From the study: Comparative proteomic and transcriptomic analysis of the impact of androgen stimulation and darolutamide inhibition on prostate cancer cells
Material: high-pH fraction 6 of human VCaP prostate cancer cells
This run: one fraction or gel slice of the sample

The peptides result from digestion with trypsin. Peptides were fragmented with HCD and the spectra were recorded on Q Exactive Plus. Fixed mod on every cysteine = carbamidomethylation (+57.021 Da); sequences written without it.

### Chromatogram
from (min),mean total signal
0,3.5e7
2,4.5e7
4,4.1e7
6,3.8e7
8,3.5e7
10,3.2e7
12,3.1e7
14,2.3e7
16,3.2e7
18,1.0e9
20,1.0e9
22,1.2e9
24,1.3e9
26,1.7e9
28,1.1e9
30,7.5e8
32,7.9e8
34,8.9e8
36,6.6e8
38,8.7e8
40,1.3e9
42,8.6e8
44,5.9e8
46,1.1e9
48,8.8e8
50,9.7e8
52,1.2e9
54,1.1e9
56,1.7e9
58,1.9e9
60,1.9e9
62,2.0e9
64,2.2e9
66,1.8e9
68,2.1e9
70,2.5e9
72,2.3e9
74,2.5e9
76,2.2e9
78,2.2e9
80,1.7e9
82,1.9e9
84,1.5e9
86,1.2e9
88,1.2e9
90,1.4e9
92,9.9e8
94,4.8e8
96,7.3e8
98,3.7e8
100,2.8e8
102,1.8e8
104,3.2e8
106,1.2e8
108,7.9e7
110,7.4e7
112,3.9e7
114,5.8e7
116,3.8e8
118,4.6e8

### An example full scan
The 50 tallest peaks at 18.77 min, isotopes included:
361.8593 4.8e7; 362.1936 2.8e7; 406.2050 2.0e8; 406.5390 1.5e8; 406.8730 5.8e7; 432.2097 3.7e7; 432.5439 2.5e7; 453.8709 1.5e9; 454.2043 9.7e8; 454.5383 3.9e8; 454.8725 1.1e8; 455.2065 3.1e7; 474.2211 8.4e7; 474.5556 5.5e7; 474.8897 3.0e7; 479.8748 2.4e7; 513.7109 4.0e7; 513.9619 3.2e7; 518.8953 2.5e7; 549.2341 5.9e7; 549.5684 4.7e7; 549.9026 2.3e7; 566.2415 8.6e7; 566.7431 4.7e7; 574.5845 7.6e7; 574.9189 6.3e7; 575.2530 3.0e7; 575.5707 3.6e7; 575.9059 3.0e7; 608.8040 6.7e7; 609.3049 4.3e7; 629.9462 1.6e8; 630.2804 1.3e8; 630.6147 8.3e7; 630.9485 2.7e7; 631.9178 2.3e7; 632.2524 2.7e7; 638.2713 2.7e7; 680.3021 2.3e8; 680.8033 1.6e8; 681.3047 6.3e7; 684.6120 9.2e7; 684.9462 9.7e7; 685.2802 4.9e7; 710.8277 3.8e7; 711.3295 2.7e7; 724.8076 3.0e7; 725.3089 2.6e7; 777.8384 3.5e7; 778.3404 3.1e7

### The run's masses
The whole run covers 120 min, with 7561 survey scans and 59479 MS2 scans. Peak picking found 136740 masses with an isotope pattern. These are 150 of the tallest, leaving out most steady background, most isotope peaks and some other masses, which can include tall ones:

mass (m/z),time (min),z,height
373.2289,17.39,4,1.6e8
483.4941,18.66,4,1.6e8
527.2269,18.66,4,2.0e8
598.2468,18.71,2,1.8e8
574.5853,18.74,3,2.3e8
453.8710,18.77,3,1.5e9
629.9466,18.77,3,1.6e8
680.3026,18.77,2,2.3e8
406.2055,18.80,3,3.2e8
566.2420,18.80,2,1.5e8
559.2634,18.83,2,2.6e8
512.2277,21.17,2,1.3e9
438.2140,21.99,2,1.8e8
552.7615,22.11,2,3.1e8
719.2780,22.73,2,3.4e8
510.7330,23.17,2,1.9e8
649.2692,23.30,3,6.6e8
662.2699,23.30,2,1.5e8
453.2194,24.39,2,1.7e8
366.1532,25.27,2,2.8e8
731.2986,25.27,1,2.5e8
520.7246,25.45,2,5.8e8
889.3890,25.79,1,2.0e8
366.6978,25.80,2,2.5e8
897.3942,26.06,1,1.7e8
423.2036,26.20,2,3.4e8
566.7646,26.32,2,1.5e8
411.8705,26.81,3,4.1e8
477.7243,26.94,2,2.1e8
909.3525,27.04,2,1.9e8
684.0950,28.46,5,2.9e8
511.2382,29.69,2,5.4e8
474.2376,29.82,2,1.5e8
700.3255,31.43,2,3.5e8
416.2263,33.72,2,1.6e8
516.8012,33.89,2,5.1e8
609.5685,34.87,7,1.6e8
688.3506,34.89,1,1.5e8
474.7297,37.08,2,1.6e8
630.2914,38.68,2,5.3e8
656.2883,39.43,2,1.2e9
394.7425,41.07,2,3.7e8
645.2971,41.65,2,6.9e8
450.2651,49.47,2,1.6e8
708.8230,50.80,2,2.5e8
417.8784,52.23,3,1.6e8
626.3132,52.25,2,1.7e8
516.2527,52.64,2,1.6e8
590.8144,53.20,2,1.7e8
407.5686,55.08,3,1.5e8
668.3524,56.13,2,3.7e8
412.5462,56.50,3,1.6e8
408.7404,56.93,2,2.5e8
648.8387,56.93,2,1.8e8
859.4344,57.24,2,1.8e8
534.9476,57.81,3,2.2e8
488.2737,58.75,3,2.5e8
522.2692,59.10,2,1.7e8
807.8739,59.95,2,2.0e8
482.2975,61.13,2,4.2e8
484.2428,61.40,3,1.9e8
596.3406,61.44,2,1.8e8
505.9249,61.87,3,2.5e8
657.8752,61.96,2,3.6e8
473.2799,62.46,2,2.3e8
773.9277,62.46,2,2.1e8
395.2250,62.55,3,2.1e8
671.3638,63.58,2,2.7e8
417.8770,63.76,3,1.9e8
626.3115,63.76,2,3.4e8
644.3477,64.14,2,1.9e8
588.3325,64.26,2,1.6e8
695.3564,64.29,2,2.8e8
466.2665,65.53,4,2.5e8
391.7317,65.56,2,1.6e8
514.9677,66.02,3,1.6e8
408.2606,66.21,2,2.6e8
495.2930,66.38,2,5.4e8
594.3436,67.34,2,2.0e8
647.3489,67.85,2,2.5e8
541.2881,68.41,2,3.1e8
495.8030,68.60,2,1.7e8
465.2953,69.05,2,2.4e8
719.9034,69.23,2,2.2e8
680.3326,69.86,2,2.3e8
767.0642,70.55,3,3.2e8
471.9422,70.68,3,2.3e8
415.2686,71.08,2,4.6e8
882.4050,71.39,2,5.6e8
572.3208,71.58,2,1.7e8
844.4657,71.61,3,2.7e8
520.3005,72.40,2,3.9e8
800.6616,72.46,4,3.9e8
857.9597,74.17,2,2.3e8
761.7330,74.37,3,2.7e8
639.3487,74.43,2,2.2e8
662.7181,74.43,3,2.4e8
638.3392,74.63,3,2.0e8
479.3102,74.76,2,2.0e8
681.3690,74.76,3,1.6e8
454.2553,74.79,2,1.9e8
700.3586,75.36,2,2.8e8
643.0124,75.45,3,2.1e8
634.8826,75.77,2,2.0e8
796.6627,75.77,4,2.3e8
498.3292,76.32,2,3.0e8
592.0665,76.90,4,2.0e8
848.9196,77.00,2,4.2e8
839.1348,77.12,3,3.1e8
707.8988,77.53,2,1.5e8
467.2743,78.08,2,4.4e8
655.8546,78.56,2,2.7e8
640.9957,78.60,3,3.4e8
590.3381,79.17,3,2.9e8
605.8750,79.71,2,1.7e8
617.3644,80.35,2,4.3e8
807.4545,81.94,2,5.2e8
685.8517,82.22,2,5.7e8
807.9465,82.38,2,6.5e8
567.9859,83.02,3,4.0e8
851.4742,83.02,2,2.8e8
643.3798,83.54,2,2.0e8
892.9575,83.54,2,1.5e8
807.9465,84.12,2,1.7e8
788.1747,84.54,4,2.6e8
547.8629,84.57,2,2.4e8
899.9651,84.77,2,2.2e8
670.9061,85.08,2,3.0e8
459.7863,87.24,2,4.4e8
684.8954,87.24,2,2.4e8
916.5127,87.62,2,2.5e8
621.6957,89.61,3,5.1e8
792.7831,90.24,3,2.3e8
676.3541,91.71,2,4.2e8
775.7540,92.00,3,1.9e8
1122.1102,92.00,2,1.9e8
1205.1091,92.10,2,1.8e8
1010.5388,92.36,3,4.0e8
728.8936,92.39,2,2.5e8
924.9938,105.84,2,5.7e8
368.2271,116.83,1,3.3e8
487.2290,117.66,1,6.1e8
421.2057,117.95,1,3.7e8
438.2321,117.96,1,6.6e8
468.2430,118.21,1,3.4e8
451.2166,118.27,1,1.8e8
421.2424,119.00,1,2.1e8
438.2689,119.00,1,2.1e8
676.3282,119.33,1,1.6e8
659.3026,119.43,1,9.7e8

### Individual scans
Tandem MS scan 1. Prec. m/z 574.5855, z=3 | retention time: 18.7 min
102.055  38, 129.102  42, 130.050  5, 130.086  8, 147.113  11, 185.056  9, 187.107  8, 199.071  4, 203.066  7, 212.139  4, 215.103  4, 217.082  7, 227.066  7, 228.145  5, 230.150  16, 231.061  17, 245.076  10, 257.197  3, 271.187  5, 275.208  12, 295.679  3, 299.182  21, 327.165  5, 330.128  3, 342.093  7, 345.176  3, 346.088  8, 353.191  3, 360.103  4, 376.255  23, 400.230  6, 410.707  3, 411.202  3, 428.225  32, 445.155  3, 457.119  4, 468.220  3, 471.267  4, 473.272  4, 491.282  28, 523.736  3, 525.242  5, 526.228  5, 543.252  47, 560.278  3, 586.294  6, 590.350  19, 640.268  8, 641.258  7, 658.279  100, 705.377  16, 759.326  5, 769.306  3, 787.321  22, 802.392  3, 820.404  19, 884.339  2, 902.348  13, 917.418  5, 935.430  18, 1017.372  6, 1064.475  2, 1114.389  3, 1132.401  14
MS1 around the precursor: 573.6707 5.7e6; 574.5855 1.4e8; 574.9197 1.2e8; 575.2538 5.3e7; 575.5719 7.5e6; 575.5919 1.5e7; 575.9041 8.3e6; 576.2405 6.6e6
Peak annotations:
102.055,imm. E
129.102,y1-H2O
130.086,y1-NH3
147.113,y1
187.107,DV-CO internal
199.071,DT-H2O internal
203.066,DD-CO internal
212.139,TK-H2O internal
215.103,DV internal
217.082,DT internal
227.066,ED-H2O internal
228.145,b2
230.150,TK internal
231.061,DD internal
245.076,ED internal
257.197,y2-H2O
271.187,a3
275.208,y2
295.679,y5++
299.182,b3
327.165,DTK-H2O internal
330.128,DDV internal
342.093,EDD-H2O internal
345.176,DTK internal
346.088,DDD internal
353.191,y6++
360.103,EDD internal
376.255,y3
400.230,a4
410.707,y7++
411.202,b4-NH3
428.225,b4
445.155,DDDV internal
468.220,y8++
473.272,y4-H2O
491.282,y4
523.736,y9-H2O++
525.242,b5-H2O
526.228,b5-NH3
543.252,b5
590.350,y5
640.268,b6-H2O
641.258,b6-NH3
658.279,b6
705.377,y6
759.326,a7
769.306,b7-H2O
787.321,b7
802.392,y7-H2O
820.404,y7
884.339,b8-H2O
902.348,b8
917.418,y8-H2O
935.430,y8
1017.372,b9
1064.475,y9
1114.389,b10-H2O
1132.401,b10
Interpretation: RAAEDDEDDDVDTKK (confident)

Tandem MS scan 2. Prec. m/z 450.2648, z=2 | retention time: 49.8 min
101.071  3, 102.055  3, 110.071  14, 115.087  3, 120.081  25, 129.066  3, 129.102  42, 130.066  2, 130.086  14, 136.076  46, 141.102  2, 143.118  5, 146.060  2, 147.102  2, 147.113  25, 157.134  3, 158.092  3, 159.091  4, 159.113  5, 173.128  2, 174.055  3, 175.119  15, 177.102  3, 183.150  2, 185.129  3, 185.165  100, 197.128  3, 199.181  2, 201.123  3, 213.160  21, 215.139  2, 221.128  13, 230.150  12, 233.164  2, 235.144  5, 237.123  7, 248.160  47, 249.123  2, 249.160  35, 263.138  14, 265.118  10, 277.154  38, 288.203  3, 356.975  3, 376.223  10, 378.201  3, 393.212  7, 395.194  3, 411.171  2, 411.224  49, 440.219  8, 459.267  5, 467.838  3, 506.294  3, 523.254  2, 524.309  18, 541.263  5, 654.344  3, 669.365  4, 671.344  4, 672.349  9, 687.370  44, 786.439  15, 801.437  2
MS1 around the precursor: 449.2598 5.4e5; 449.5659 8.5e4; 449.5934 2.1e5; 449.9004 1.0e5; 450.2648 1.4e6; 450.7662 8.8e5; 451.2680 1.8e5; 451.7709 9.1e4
Peak annotations:
129.102,y1-H2O
130.086,y1-NH3
136.076,imm. Y
147.113,y1
185.165,a2
213.160,b2
230.150,y2-H2O
235.144,VY-CO internal
237.123,YT-CO internal
248.160,y2
249.160,YL-CO internal
263.138,VY internal
265.118,YT internal
277.154,YL internal
376.223,b3
378.201,LYT internal
393.212,y3-H2O
411.224,y3
440.219,YLY internal
506.294,y4-H2O
524.309,y4
541.263,YLYT internal
669.365,y5-H2O
687.370,y5
786.439,y6
Interpretation: IVYLYTK (confident)

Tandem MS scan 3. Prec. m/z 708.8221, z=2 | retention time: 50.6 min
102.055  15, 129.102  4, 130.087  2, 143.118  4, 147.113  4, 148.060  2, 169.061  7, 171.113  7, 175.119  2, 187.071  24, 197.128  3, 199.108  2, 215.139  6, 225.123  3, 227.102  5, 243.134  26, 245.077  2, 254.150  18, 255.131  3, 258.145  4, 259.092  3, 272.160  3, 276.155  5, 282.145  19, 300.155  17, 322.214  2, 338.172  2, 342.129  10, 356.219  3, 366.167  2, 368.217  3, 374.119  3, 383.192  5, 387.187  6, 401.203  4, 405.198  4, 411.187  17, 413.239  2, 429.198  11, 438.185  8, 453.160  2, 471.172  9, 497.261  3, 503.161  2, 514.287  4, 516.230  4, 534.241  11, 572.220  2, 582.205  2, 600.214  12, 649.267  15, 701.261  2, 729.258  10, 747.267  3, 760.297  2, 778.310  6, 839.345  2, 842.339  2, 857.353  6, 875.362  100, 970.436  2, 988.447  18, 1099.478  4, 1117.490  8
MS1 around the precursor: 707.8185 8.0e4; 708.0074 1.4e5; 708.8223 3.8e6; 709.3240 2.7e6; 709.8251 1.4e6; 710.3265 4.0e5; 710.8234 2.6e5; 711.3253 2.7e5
Peak annotations:
102.055,a1
129.102,y1-H2O
130.087,y1-NH3
143.118,GL-CO internal
147.113,y1
169.061,b2-H2O
171.113,GL internal
187.071,b2
199.108,PE-CO internal
215.139,LE-CO internal
225.123,LE-H2O internal
227.102,PE internal
243.134,LE internal
245.077,ED internal
258.145,y2-H2O
259.092,EE internal
272.160,a3
276.155,y2
282.145,b3-H2O
300.155,b3
342.129,PED internal
356.219,LEL internal
374.119,EDE internal
387.187,y3-H2O
401.203,a4
405.198,y3
411.187,b4-H2O
413.239,GLEL internal
429.198,b4
438.185,y7++
471.172,PEDE internal
503.161,EDEE internal
516.230,y4-H2O
534.241,y4
600.214,PEDEE internal
649.267,y5
729.258,PEDEEE internal
760.297,y6-H2O
778.310,y6
857.353,y7-H2O
875.362,y7
970.436,y8-H2O
988.447,y8
1099.478,y9-H2O
1117.490,y9
Interpretation: EGLELPEDEEEK (confident)

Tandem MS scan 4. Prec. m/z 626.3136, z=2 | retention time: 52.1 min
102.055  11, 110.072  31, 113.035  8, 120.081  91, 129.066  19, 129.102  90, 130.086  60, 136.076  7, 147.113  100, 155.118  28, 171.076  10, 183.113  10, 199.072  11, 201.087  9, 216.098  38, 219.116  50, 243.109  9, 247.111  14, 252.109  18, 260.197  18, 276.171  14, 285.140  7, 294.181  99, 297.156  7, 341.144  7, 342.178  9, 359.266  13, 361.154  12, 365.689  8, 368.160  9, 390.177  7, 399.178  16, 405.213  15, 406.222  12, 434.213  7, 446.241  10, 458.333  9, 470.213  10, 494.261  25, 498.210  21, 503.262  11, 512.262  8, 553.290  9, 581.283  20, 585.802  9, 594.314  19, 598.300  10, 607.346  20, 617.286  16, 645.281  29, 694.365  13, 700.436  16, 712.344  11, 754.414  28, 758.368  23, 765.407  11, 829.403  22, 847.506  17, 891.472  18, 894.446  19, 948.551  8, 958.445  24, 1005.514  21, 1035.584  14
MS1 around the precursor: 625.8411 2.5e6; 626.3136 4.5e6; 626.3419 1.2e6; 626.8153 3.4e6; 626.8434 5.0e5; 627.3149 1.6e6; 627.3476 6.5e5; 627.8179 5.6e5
Peak annotations:
102.055,imm. E
110.072,imm. H
120.081,imm. F
129.102,y1-H2O
130.086,y1-NH3
147.113,y1
183.113,b2-CH4SO
201.087,AE internal
219.116,a2
247.111,b2
252.109,NH internal
276.171,y2-H2O
294.181,y2
297.156,b3-CH4SO
361.154,b3
399.178,NHF internal
405.213,y3-H2O
434.213,b4-CH4SO
446.241,y7++
494.261,y4
498.210,b4
503.262,y8++
512.262,NHFI internal
581.283,b5-CH4SO
594.314,prec-CH4SO++
607.346,y5
617.286,a5
645.281,b5
694.365,b6-CH4SO
754.414,y6
758.368,b6
765.407,b7-CH4SO
829.403,b7
891.472,y7
894.446,b8-CH4SO
958.445,b8
1005.514,y8
Interpretation: M[Oxidation]VNHFIAEFK (confident)
Another precursor seems to contribute: TNSTFNQVVLK [z=2] - b2 216.098, y2 260.197, y3 359.266, y4 458.333, y6 700.436, y7 847.506, y8 948.551, y9 1035.584

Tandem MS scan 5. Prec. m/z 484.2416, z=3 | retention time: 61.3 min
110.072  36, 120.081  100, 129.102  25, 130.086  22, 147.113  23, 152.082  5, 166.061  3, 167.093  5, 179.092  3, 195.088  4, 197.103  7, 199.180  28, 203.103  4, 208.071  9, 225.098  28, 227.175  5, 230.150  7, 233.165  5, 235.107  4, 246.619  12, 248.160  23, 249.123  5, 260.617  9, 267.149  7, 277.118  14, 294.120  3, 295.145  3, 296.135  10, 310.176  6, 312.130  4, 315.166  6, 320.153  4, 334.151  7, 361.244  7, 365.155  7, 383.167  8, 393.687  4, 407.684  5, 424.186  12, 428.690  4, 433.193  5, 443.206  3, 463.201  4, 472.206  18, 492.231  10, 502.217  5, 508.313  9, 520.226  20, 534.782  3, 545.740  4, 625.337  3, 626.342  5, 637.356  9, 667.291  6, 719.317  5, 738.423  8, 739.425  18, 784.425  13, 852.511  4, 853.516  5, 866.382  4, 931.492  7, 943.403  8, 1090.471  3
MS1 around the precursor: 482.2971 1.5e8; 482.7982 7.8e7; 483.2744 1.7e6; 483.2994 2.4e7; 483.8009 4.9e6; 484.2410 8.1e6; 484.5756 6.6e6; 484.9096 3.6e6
Peak annotations:
110.072,imm. H
120.081,imm. F
129.102,y1-H2O
130.086,y1-NH3
147.113,y1
197.103,a2
225.098,b2
230.150,y2-H2O
248.160,y2
249.123,FE-CO internal
260.617,b5++
267.149,FF-CO internal
277.118,FE internal
294.120,b3-H2O
295.145,FF internal
296.135,HSA internal
310.176,y5-H2O++
312.130,b3
334.151,b6++
361.244,y3
365.155,b4-H2O
383.167,b4
407.684,b7++
424.186,FFE internal
433.193,HSAH internal
443.206,SAHF internal
463.201,b8-H2O++
472.206,b8++
492.231,a5
502.217,b5-H2O
508.313,y4
520.226,b5
534.782,y8++
545.740,b9++
637.356,y5
667.291,b6
784.425,y6
931.492,y7
943.403,b8
1090.471,b9
Interpretation: SHSAHFFEFLTK (confident)

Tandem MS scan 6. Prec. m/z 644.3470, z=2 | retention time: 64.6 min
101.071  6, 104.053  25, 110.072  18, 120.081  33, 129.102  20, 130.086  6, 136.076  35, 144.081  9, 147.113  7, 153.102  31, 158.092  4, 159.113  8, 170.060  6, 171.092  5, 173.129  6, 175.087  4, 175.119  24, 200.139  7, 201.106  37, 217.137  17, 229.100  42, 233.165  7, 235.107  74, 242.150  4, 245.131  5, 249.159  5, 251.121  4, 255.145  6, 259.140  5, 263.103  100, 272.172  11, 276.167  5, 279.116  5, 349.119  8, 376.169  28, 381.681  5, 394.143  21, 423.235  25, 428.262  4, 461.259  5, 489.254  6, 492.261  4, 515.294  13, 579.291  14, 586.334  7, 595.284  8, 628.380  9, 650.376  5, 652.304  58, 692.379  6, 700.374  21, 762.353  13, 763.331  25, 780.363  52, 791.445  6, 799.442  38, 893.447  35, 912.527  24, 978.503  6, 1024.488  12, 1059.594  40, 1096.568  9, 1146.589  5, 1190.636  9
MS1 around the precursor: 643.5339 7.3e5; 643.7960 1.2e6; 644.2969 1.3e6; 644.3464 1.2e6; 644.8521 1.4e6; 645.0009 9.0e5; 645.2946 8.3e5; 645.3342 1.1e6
Peak annotations:
104.053,imm. M
120.081,imm. F
158.092,y1-NH3
175.119,y1
201.106,a2
229.100,b2
255.145,y2-NH3
272.172,y2
376.169,b3
461.259,a4
489.254,b4
586.334,y5
700.374,y6
799.442,y7
912.527,y8
1059.594,y9
1190.636,y10
Interpretation: PMFIVNTNVPR (confident)

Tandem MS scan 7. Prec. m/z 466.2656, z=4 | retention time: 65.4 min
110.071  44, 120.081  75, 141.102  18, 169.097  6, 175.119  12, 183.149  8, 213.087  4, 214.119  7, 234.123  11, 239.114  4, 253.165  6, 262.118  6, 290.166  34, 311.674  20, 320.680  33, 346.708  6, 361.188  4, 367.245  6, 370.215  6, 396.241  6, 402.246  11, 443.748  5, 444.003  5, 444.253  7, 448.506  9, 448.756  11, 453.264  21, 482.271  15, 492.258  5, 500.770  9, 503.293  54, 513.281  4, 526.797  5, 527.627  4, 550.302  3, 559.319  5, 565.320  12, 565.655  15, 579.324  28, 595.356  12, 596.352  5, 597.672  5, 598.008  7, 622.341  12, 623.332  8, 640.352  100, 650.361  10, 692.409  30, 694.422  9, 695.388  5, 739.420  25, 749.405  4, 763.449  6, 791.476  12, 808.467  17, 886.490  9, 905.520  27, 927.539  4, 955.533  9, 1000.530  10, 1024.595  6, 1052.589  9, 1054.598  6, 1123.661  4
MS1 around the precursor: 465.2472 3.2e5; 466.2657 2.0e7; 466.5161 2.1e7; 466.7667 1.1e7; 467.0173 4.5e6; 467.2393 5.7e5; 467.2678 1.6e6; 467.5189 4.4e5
Peak annotations:
110.071,imm. H
120.081,imm. F
141.102,a2
169.097,b2
175.119,y1
213.087,PD internal
214.119,VN internal
234.123,NF-CO internal
239.114,HT internal
262.118,NF internal
311.674,y5-H2O++
320.680,y5++
361.188,VNF internal
367.245,PIR internal
370.215,y6++
402.246,y3
443.748,y7++
448.506,y15++++
448.756,y15++++ M+1
482.271,IRPD internal
492.258,y8-NH3++
500.770,y8++
503.293,y4
527.627,y13+++
550.302,y9++
565.320,y14+++
565.655,y14+++ M+1
579.324,PIRPD internal
597.672,y15+++
598.008,y15+++ M+1
622.341,y5-H2O
640.352,y5
650.361,b6
692.409,PIRPDI internal
739.420,y6
763.449,b7
886.490,y7
1000.530,y8
Interpretation: APIRPDIVNFVHTNLR (confident)

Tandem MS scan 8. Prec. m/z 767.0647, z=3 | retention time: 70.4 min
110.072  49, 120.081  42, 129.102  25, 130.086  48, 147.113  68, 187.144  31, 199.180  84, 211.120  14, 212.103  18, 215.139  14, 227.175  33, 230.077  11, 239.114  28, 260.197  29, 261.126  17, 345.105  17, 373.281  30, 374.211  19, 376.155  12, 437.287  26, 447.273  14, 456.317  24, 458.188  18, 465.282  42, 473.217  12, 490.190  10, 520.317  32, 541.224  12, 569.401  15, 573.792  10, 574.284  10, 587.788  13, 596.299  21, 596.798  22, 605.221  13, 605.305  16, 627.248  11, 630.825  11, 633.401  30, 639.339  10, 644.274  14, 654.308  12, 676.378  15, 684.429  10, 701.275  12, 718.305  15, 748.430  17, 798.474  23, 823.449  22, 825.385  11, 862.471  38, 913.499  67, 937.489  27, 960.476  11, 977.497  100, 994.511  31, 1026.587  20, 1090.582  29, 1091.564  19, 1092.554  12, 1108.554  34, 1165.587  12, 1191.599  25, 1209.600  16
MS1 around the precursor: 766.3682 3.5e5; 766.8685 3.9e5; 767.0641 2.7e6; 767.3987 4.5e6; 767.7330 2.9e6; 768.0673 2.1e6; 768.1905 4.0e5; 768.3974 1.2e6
Peak annotations:
110.072,imm. H
120.081,imm. F
129.102,y1-H2O
130.086,y1-NH3
147.113,y1
187.144,y3++
199.180,a2
211.120,TH-CO internal
212.103,PN internal
215.139,IT internal
227.175,b2
230.077,DN internal
239.114,TH internal
260.197,y2
261.126,IM[Oxidation] internal
345.105,DND internal
373.281,y3
374.211,IM[Oxidation]L internal
376.155,DIM[Oxidation] internal
437.287,a4
447.273,b4-H2O
456.317,y4-CH4SO
458.188,LDND internal
465.282,b4
473.217,PNFN internal
520.317,y4
569.401,y5-CH4SO
596.299,b11-H2O++
596.798,b11-H2O++ M+1
605.305,b11++
633.401,y5
676.378,b6
684.429,y6-CH4SO
748.430,y6
798.474,y7-CH4SO
823.449,b7
825.385,b15-NH3++
862.471,y7
913.499,y8-CH4SO
937.489,b8
960.476,y8-NH3
977.497,y8
994.511,b9
1026.587,y9-CH4SO
1090.582,y9
1108.554,b10
1191.599,b11-H2O
1209.600,b11
Interpretation: IITHPNFNGNTLDNDIM[Oxidation]LIK (confident)

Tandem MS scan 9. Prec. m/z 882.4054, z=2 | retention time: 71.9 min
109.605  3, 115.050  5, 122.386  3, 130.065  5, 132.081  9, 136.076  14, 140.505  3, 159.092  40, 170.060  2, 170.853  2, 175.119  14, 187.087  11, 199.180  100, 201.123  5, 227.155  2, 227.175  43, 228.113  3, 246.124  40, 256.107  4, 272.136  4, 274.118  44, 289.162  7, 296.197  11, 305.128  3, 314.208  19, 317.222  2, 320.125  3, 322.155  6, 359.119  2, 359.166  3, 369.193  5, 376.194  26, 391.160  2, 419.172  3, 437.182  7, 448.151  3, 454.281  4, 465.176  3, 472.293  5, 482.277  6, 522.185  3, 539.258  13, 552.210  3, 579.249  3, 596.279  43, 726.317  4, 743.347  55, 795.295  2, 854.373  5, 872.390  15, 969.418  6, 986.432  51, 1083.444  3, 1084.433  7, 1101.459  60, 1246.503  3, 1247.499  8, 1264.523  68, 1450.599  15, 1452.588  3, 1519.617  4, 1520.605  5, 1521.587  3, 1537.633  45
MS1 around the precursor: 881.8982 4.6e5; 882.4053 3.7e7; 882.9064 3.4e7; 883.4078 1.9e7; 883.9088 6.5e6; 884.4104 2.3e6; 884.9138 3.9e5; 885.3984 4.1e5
Peak annotations:
136.076,imm. Y
159.092,imm. W
175.119,y1
199.180,a2
201.123,IS internal
227.175,b2
246.124,SW-CO internal
256.107,SW-H2O internal
272.136,y2-NH3
274.118,SW internal
289.162,y2
296.197,b3-H2O
314.208,b3
359.119,DNE internal
359.166,y3-NH3
376.194,y3
391.160,NEF internal
419.172,SWY-H2O internal
437.182,SWY internal
465.176,WYD internal
482.277,b4-H2O
522.185,YDNE internal
539.258,y4
552.210,SWYD internal
579.249,y5-NH3
596.279,y5
726.317,y6-NH3
743.347,y6
854.373,y7-H2O
872.390,y7
986.432,y8
1083.444,y9-H2O
1084.433,y9-NH3
1101.459,y9
1246.503,y10-H2O
1247.499,y10-NH3
1264.523,y10
1450.599,y11
1519.617,y12-H2O
1520.605,y12-NH3
1537.633,y12
Interpretation: LISWYDNEFGYSNR (confident)

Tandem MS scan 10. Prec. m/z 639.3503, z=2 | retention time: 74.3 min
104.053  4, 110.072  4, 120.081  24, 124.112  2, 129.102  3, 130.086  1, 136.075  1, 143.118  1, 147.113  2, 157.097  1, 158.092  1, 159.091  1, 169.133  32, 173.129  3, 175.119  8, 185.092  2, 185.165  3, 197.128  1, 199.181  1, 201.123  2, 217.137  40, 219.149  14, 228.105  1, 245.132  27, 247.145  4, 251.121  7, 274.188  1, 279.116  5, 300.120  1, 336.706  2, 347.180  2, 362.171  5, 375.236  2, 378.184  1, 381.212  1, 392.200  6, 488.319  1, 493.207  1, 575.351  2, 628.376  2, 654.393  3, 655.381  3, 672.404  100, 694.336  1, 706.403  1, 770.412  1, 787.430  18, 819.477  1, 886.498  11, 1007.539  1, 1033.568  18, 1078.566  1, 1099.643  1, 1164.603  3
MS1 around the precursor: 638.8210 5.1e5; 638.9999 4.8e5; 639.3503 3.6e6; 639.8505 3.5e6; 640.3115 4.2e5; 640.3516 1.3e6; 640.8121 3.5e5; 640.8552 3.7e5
Peak annotations:
104.053,imm. M
120.081,imm. F
157.097,PS-CO internal
158.092,y1-NH3
173.129,SL-CO internal
175.119,y1
185.092,PS internal
201.123,SL internal
217.137,a2
219.149,FV-CO internal
245.132,b2
247.145,FV internal
251.121,MF-CO internal
274.188,y2
279.116,MF internal
300.120,DPS internal
336.706,y6++
362.171,FVD internal
375.236,y3
378.184,MFV internal
392.200,b3
488.319,y4
575.351,y5
654.393,y6-H2O
655.381,y6-NH3
672.404,y6
787.430,y7
886.498,y8
1033.568,y9
1164.603,y10
Interpretation: IMFVDPSLTVR (confident)

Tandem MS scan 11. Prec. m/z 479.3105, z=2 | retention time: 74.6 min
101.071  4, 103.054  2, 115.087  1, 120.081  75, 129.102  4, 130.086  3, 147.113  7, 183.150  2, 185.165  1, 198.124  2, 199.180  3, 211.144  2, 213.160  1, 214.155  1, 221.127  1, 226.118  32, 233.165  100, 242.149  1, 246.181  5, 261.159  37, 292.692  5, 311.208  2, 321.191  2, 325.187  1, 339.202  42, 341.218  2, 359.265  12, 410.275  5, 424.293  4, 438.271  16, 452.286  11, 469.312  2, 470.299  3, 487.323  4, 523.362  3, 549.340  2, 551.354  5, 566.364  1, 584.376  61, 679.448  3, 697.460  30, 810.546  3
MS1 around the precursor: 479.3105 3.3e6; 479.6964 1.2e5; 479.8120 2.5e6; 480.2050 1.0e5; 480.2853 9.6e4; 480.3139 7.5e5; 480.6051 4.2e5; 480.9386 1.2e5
Peak annotations:
101.071,imm. Q
120.081,imm. F
129.102,y1-H2O
130.086,y1-NH3
147.113,y1
183.150,IP-CO internal
185.165,IV-CO internal
198.124,PQ-CO internal
211.144,IP internal
213.160,IV internal
214.155,QI-CO internal
226.118,PQ internal
233.165,a2
242.149,QI internal
246.181,y2
261.159,b2
292.692,y5++
339.202,IPQ internal
341.218,QIV internal
359.265,y3
438.271,PQIV internal
452.286,IIPQ internal
469.312,y4-H2O
487.323,y4
584.376,y5
697.460,y6
810.546,y7
Interpretation: FIIPQIVK (confident)

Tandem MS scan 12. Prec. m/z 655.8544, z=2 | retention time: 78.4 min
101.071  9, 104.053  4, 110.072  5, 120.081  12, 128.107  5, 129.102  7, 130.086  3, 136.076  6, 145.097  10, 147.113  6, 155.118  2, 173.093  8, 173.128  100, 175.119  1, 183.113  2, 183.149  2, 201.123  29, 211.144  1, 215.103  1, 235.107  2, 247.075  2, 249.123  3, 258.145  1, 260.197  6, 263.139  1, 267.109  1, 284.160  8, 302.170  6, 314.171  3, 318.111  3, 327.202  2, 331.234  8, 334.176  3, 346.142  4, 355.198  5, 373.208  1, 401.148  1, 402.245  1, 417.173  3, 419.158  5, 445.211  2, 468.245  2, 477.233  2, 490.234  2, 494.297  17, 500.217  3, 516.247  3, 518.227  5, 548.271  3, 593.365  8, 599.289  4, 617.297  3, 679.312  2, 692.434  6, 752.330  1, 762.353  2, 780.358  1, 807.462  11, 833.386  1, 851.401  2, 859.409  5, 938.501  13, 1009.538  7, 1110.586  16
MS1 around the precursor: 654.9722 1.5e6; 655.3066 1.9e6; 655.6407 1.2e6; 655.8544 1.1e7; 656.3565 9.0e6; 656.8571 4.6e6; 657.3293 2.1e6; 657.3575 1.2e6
Peak annotations:
104.053,imm. M
129.102,y1-H2O
130.086,y1-NH3
136.076,imm. Y
145.097,TA-CO internal
147.113,y1
173.093,TA internal
173.128,a2
183.113,b2-H2O
201.123,b2
215.103,DV internal
235.107,YA internal
247.075,MD internal
260.197,y2
263.139,VY internal
284.160,b3-H2O
302.170,b3
314.171,DVV internal
318.111,AMD internal
331.234,y3
334.176,VYA internal
346.142,MDV internal
355.198,b4-H2O
373.208,b4
419.158,TAMD internal
445.211,MDVV internal
477.233,DVVY internal
494.297,y4
593.365,y5
692.434,y6
807.462,y7
938.501,y8
1009.538,y9
1110.586,y10
Interpretation: TVTAMDVVYALK (confident)

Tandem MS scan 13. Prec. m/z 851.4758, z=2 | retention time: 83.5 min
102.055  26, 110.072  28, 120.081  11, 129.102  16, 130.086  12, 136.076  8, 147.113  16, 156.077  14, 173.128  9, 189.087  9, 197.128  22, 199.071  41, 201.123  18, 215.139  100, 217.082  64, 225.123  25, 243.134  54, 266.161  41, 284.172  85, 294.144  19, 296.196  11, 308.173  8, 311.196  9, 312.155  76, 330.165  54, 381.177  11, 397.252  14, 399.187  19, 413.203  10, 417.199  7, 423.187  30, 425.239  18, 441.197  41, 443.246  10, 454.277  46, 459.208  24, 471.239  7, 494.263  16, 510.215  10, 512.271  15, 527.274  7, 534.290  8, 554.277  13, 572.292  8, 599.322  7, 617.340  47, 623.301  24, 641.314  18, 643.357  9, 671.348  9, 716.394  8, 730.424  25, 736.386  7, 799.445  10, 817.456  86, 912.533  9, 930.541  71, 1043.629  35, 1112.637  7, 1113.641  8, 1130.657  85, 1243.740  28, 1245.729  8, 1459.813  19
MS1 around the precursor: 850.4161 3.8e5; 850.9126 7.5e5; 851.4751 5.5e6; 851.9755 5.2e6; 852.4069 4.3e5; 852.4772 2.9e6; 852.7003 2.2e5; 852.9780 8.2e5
Peak annotations:
102.055,a1
110.072,imm. H
129.102,y1-H2O
130.086,y1-NH3
136.076,imm. Y
147.113,y1
173.128,LS-CO internal
189.087,SE-CO internal
199.071,SE-H2O internal
201.123,LS internal
215.139,a2
217.082,SE internal
225.123,b2-H2O
243.134,b2
266.161,y2-H2O
284.172,y2
308.173,GIH internal
312.155,b3-H2O
330.165,b3
397.252,y3
417.199,SELS internal
441.197,b4-H2O
454.277,y4
459.208,b4
554.277,b5-H2O
572.292,b5
617.340,y5
641.314,b6-H2O
730.424,y6
799.445,y7-H2O
817.456,y7
912.533,y8-H2O
930.541,y8
1043.629,y9
1112.637,y10-H2O
1113.641,y10-H2O M+1
1130.657,y10
1243.740,y11
1459.813,y13
Interpretation: ELSELSLLSLYGIHK (confident)

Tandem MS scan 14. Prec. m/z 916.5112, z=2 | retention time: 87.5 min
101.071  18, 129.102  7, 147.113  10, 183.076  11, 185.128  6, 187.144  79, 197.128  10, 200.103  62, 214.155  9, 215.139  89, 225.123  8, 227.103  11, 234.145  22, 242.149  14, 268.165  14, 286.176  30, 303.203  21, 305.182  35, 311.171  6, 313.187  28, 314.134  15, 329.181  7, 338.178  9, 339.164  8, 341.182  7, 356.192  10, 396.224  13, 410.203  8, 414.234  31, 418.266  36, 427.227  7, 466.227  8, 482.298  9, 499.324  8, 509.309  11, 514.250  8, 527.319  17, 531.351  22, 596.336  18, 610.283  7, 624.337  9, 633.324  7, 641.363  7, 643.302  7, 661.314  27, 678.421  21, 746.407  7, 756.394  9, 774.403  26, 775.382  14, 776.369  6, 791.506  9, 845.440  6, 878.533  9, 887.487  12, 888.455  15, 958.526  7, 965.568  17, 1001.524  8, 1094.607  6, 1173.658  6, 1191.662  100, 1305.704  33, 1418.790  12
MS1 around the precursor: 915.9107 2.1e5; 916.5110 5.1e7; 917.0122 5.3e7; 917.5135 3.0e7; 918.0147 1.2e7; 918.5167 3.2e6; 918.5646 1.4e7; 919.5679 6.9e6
Peak annotations:
101.071,imm. Q
129.102,y1-H2O
147.113,y1
185.128,LA internal
187.144,a2
197.128,b2-H2O
200.103,AQ internal
214.155,QL-CO internal
215.139,b2
227.103,PE internal
234.145,y2
242.149,QL internal
268.165,b3-H2O
286.176,b3
305.182,y3
313.187,LAQ internal
314.134,PES internal
356.192,QLN internal
396.224,b4-H2O
414.234,b4
418.266,y4
427.227,AQLN internal
499.324,a5
509.309,b5-H2O
514.250,PESSL internal
527.319,b5
531.351,y5
596.336,y11++
624.337,b6-NH3
641.363,b6
678.421,y6
791.506,y7
878.533,y8
965.568,y9
1094.607,y10
1173.658,y11-H2O
1191.662,y11
1305.704,y12
1418.790,y13
Interpretation: TLAQLNPESSLFIIASK (confident)

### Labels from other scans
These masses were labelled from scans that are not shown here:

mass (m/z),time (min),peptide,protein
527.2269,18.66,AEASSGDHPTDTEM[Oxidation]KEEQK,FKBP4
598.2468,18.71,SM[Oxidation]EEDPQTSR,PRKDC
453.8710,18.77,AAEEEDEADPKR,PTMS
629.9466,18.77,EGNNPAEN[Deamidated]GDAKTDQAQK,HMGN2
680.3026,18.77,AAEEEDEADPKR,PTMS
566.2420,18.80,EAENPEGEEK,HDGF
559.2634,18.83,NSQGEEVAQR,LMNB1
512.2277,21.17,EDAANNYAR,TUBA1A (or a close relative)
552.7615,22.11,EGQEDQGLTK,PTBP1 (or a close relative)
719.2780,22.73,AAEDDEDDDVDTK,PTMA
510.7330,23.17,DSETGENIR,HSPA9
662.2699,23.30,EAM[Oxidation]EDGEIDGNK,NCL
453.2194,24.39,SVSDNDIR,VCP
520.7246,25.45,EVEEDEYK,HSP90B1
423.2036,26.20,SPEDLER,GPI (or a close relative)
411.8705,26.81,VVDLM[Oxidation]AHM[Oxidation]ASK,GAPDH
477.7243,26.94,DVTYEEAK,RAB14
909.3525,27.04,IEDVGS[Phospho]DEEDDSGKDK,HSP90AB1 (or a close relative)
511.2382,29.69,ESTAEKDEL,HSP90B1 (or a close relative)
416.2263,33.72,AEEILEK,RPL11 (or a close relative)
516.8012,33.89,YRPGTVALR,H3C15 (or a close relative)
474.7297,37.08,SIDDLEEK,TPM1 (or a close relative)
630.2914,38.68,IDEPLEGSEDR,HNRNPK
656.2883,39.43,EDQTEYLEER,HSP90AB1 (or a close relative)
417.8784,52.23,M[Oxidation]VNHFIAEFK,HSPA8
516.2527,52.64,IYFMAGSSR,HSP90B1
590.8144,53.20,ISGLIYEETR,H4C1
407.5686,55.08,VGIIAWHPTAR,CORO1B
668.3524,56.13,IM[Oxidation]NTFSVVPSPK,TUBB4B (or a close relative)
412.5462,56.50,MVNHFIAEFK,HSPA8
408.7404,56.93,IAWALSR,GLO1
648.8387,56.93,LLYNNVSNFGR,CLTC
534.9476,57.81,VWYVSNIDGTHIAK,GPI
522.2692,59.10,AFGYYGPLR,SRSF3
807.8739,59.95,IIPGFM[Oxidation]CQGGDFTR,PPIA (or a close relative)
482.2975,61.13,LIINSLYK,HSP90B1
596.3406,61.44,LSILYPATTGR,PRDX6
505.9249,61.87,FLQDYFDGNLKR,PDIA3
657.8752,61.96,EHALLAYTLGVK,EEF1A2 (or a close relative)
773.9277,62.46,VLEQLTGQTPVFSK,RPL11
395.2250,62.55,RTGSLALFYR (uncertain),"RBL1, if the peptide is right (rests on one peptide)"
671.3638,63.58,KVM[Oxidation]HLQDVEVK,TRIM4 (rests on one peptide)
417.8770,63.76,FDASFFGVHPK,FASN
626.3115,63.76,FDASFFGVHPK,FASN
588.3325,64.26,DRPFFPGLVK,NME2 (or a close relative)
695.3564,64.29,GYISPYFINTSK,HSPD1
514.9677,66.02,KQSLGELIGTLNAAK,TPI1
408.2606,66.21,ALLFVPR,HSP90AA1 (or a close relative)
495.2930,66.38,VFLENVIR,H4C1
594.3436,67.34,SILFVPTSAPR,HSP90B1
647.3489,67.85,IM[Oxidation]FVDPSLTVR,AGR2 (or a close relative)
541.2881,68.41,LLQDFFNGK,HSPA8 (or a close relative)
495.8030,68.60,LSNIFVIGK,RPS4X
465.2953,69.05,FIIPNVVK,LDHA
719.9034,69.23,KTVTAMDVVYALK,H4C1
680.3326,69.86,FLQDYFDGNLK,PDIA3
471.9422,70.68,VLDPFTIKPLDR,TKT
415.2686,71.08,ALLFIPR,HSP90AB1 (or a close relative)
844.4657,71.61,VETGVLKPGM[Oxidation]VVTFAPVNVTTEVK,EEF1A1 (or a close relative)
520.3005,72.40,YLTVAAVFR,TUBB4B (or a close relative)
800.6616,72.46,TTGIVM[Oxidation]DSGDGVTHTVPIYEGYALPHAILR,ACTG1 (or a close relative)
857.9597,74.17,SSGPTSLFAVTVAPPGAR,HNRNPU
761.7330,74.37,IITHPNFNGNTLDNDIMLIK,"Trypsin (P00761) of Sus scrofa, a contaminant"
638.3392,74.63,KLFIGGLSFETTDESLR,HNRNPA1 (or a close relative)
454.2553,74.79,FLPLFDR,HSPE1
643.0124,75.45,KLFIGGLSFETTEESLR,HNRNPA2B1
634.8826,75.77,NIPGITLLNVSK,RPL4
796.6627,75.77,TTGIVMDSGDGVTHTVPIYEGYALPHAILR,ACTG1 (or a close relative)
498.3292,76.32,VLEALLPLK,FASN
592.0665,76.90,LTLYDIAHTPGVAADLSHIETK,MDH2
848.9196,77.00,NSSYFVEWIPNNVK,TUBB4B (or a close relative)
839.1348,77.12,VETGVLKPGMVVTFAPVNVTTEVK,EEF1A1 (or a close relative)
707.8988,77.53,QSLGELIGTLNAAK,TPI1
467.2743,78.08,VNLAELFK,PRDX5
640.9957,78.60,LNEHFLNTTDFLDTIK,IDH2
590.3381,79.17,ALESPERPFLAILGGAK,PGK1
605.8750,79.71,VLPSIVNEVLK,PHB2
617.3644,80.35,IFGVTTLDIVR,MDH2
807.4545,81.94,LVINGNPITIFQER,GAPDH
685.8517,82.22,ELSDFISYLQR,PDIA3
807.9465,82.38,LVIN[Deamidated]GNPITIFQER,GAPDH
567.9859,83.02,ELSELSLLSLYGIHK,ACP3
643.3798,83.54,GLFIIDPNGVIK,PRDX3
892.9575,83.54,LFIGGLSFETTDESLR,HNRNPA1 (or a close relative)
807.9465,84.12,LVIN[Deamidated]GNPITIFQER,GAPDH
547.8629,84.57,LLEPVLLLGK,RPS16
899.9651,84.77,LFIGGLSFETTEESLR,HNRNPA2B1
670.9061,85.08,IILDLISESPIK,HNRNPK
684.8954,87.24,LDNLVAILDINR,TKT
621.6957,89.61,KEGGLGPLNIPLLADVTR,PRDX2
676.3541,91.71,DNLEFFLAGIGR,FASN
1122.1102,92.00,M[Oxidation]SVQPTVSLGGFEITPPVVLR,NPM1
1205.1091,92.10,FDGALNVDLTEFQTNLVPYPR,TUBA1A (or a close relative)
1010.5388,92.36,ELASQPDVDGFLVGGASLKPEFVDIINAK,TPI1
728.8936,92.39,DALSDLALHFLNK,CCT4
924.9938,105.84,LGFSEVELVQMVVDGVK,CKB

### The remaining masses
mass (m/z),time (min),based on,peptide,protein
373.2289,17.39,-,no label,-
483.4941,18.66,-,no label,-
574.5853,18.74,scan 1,RAAEDDEDDDVDTKK,PTMA
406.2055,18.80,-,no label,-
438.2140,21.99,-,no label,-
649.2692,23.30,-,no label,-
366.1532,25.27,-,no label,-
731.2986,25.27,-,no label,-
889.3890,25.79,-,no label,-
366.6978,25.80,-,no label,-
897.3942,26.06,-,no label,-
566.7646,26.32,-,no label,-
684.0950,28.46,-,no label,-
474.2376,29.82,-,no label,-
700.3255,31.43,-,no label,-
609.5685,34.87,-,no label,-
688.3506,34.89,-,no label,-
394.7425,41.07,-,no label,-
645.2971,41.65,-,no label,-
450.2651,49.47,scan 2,IVYLYTK,RPL34
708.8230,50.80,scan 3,EGLELPEDEEEK,HSP90AB1 (or a close relative)
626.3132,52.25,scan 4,M[Oxidation]VNHFIAEFK,HSPA8
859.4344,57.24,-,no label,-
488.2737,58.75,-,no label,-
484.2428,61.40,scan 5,SHSAHFFEFLTK,DDT (or a close relative)
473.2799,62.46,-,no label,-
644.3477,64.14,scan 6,PMFIVNTNVPR,MIF
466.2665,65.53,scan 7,APIRPDIVNFVHTNLR,RPL4
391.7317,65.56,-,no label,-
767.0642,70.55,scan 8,IITHPNFNGNTLDNDIM[Oxidation]LIK,"Trypsin (P00761) of Sus scrofa, a contaminant"
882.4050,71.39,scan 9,LISWYDNEFGYSNR,GAPDH
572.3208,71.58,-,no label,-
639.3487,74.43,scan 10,IMFVDPSLTVR,AGR2 (or a close relative)
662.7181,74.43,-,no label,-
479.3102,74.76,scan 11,FIIPQIVK,LDHB
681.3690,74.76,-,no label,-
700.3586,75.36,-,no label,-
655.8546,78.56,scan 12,TVTAMDVVYALK,H4C1
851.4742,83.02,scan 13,ELSELSLLSLYGIHK,ACP3
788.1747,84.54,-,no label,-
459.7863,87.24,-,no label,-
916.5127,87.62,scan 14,TLAQLNPESSLFIIASK,GPI
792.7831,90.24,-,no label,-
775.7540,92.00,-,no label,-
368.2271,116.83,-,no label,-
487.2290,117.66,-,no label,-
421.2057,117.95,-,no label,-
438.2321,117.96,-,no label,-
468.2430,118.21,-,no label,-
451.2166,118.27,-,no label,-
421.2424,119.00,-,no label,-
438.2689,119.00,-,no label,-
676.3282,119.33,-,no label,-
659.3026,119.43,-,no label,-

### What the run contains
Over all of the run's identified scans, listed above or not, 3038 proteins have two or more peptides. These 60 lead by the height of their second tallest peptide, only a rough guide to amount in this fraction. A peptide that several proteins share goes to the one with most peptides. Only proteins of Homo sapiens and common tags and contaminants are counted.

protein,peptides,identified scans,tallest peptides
"Glyceraldehyde-3-phosphate dehydrogenase (GAPDH, P04406)",22,104,6.5e8 5.6e8 4.1e8
"Endoplasmin (HSP90B1, P14625)",45,104,5.8e8 5.4e8 4.2e8
"Histone H2B type 1-D (H2BC5, P58876) (or a close relative)",8,66,5.8e8 5.1e8 6.4e7
"Heat shock protein HSP 90-beta (HSP90AB1, P08238)",45,96,1.2e9 4.6e8 2.5e8
"Prostatic acid phosphatase (ACP3, P15309)",17,43,5.2e8 4.0e8 1.2e8
"Tubulin beta-4B chain (TUBB4B, P68371)",25,76,4.2e8 3.9e8 3.7e8
"Actin, cytoplasmic 2 (ACTG1, P63261) (or a close relative)",23,60,1.7e9 3.9e8 3.7e8
"Histone H2AX (H2AX, P16104) (or a close relative)",6,11,4.8e8 3.7e8 2.2e7
"Prothymosin alpha (PTMA, P06454)",8,40,1.2e9 3.4e8 2.5e8
"Triosephosphate isomerase (TPI1, P60174)",16,30,4.0e8 3.2e8 1.6e8
"Fatty acid synthase (FASN, P49327)",85,133,4.2e8 3.0e8 1.9e8
"Heterogeneous nuclear ribonucleoprotein K (HNRNPK, P61978)",16,40,5.3e8 3.0e8 8.1e7
"60 kDa heat shock protein, mitochondrial (HSPD1, P10809)",31,55,3.4e8 2.8e8 7.5e7
"Histone H4 (H4C1, P62805)",12,45,5.4e8 2.7e8 2.2e8
"Protein disulfide-isomerase A3 (PDIA3, P30101)",29,54,5.7e8 2.5e8 2.3e8
"Glucose-6-phosphate isomerase (GPI, P06744)",17,41,3.4e8 2.5e8 2.2e8
"Transketolase (TKT, P29401)",24,40,2.4e8 2.3e8 8.7e7
"Heterogeneous nuclear ribonucleoproteins A2/B1 (HNRNPA2B1, P22626)",22,44,2.2e8 2.1e8 7.3e7
"Malate dehydrogenase, mitochondrial (MDH2, P40926)",12,20,4.3e8 2.0e8 1.7e7
"Large ribosomal subunit protein uL4 (RPL4, P36578)",11,14,2.5e8 2.0e8 8.3e6
"Tubulin alpha-1A chain (TUBA1A, Q71U36) (or a close relative)",22,51,1.3e9 1.8e8 9.8e7
"Heat shock cognate 71 kDa protein (HSPA8, P11142)",32,73,3.1e8 1.7e8 1.2e8
"Polypyrimidine tract-binding protein 1 (PTBP1, P26599)",13,28,3.1e8 1.7e8 1.1e8
"Peptidyl-prolyl cis-trans isomerase A (PPIA, P62937)",13,41,2.0e8 1.6e8 1.4e8
"Large ribosomal subunit protein uL5 (RPL11, P62913)",9,12,2.1e8 1.6e8 1.6e7
"Elongation factor 1-alpha 2 (EEF1A2, Q05639)",24,50,3.6e8 1.5e8 1.4e8
"Heterogeneous nuclear ribonucleoprotein A1 (HNRNPA1, P09651)",13,22,2.0e8 1.5e8 4.5e7
"Ubiquitin thioesterase OTUB1 (OTUB1, Q96FW1)",9,15,3.9e8 1.5e8 6.3e7
"Clathrin heavy chain 1 (CLTC, Q00610)",36,53,1.8e8 1.4e8 8.9e7
"ATP synthase F(1) complex subunit beta, mitochondrial (ATP5F1B, P06576)",23,50,2.6e8 1.4e8 1.0e8
"Stress-70 protein, mitochondrial (HSPA9, P38646)",22,28,1.9e8 1.3e8 3.2e7
"Isoform 3 of Nucleoside diphosphate kinase B (NME2, P22392-2) (or a close relative)",13,24,1.6e8 1.2e8 6.1e7
"Calreticulin (CALR, P27797)",16,23,1.2e8 1.2e8 3.2e7
"Albumin (ALB, P02769, Bos taurus), a common contaminant",16,23,1.3e8 1.2e8 3.5e7
"Small ribosomal subunit protein uS5 (RPS2, P15880)",13,22,1.2e8 1.2e8 1.2e7
"Small ribosomal subunit protein uS13 (RPS18, P62269)",9,15,2.7e8 1.2e8 1.0e8
"Protein NDRG1 (NDRG1, Q92597)",11,33,1.5e8 1.1e8 5.2e7
"Anterior gradient protein 2 homolog (AGR2, O95994)",10,27,2.5e8 1.1e8 3.8e7
"Calnexin (CANX, P27824)",25,47,2.2e8 1.0e8 9.6e7
"Isocitrate dehydrogenase [NADP], mitochondrial (IDH2, P48735)",15,35,3.4e8 1.0e8 5.7e7
"Heterogeneous nuclear ribonucleoprotein H (HNRNPH1, P31943)",9,30,1.2e8 1.0e8 5.3e6
"Heterogeneous nuclear ribonucleoprotein U (HNRNPU, Q00839)",19,27,2.3e8 1.0e8 1.7e7
"Heterogeneous nuclear ribonucleoprotein A0 (HNRNPA0, Q13151)",6,13,1.1e8 1.0e8 1.1e7
"Myosin-9 (MYH9, P35579)",35,61,1.1e8 9.7e7 8.1e7
"Peroxiredoxin-6 (PRDX6, P30041)",8,20,1.8e8 9.5e7 7.3e7
"Polyadenylate-binding protein 1 (PABPC1, P11940)",18,25,1.1e8 9.4e7 3.7e7
"Transitional endoplasmic reticulum ATPase (VCP, P55072)",28,48,1.7e8 9.2e7 3.0e7
"Trypsin (P00761, Sus scrofa), a common contaminant",4,20,3.2e8 9.1e7 5.3e7
"Creatine kinase B-type (CKB, P12277)",18,42,5.7e8 8.9e7 8.2e7
"DNA-dependent protein kinase catalytic subunit (PRKDC, P78527)",79,104,1.8e8 8.8e7 7.7e7
"Thioredoxin (TXN, P10599)",7,16,1.1e8 8.8e7 1.3e7
"Heterogeneous nuclear ribonucleoprotein M (HNRNPM, P52272)",24,38,1.3e8 8.7e7 6.5e7
"Ezrin (EZR, P15311)",21,25,8.9e7 8.7e7 8.4e7
"Dolichyl-diphosphooligosaccharide--protein glycosyltransferase subunit 1 (RPN1, P04843)",16,29,1.2e8 8.5e7 7.0e7
"Solute carrier family 25 member 3 (SLC25A3, Q00325)",14,24,9.6e7 8.3e7 2.1e7
"Peroxiredoxin-2 (PRDX2, P32119)",8,18,5.1e8 8.3e7 2.3e7
"10 kDa heat shock protein, mitochondrial (HSPE1, P61604)",7,16,1.9e8 8.2e7 2.3e7
"Peptidyl-prolyl cis-trans isomerase FKBP4 (FKBP4, Q02790)",24,43,2.0e8 8.1e7 2.5e7
"Matrin-3 (MATR3, P43243)",12,24,1.1e8 7.9e7 6.8e7
"Histone H3.2 (H3C15, Q71DI3) (or a close relative)",7,14,5.1e8 7.9e7 7.3e7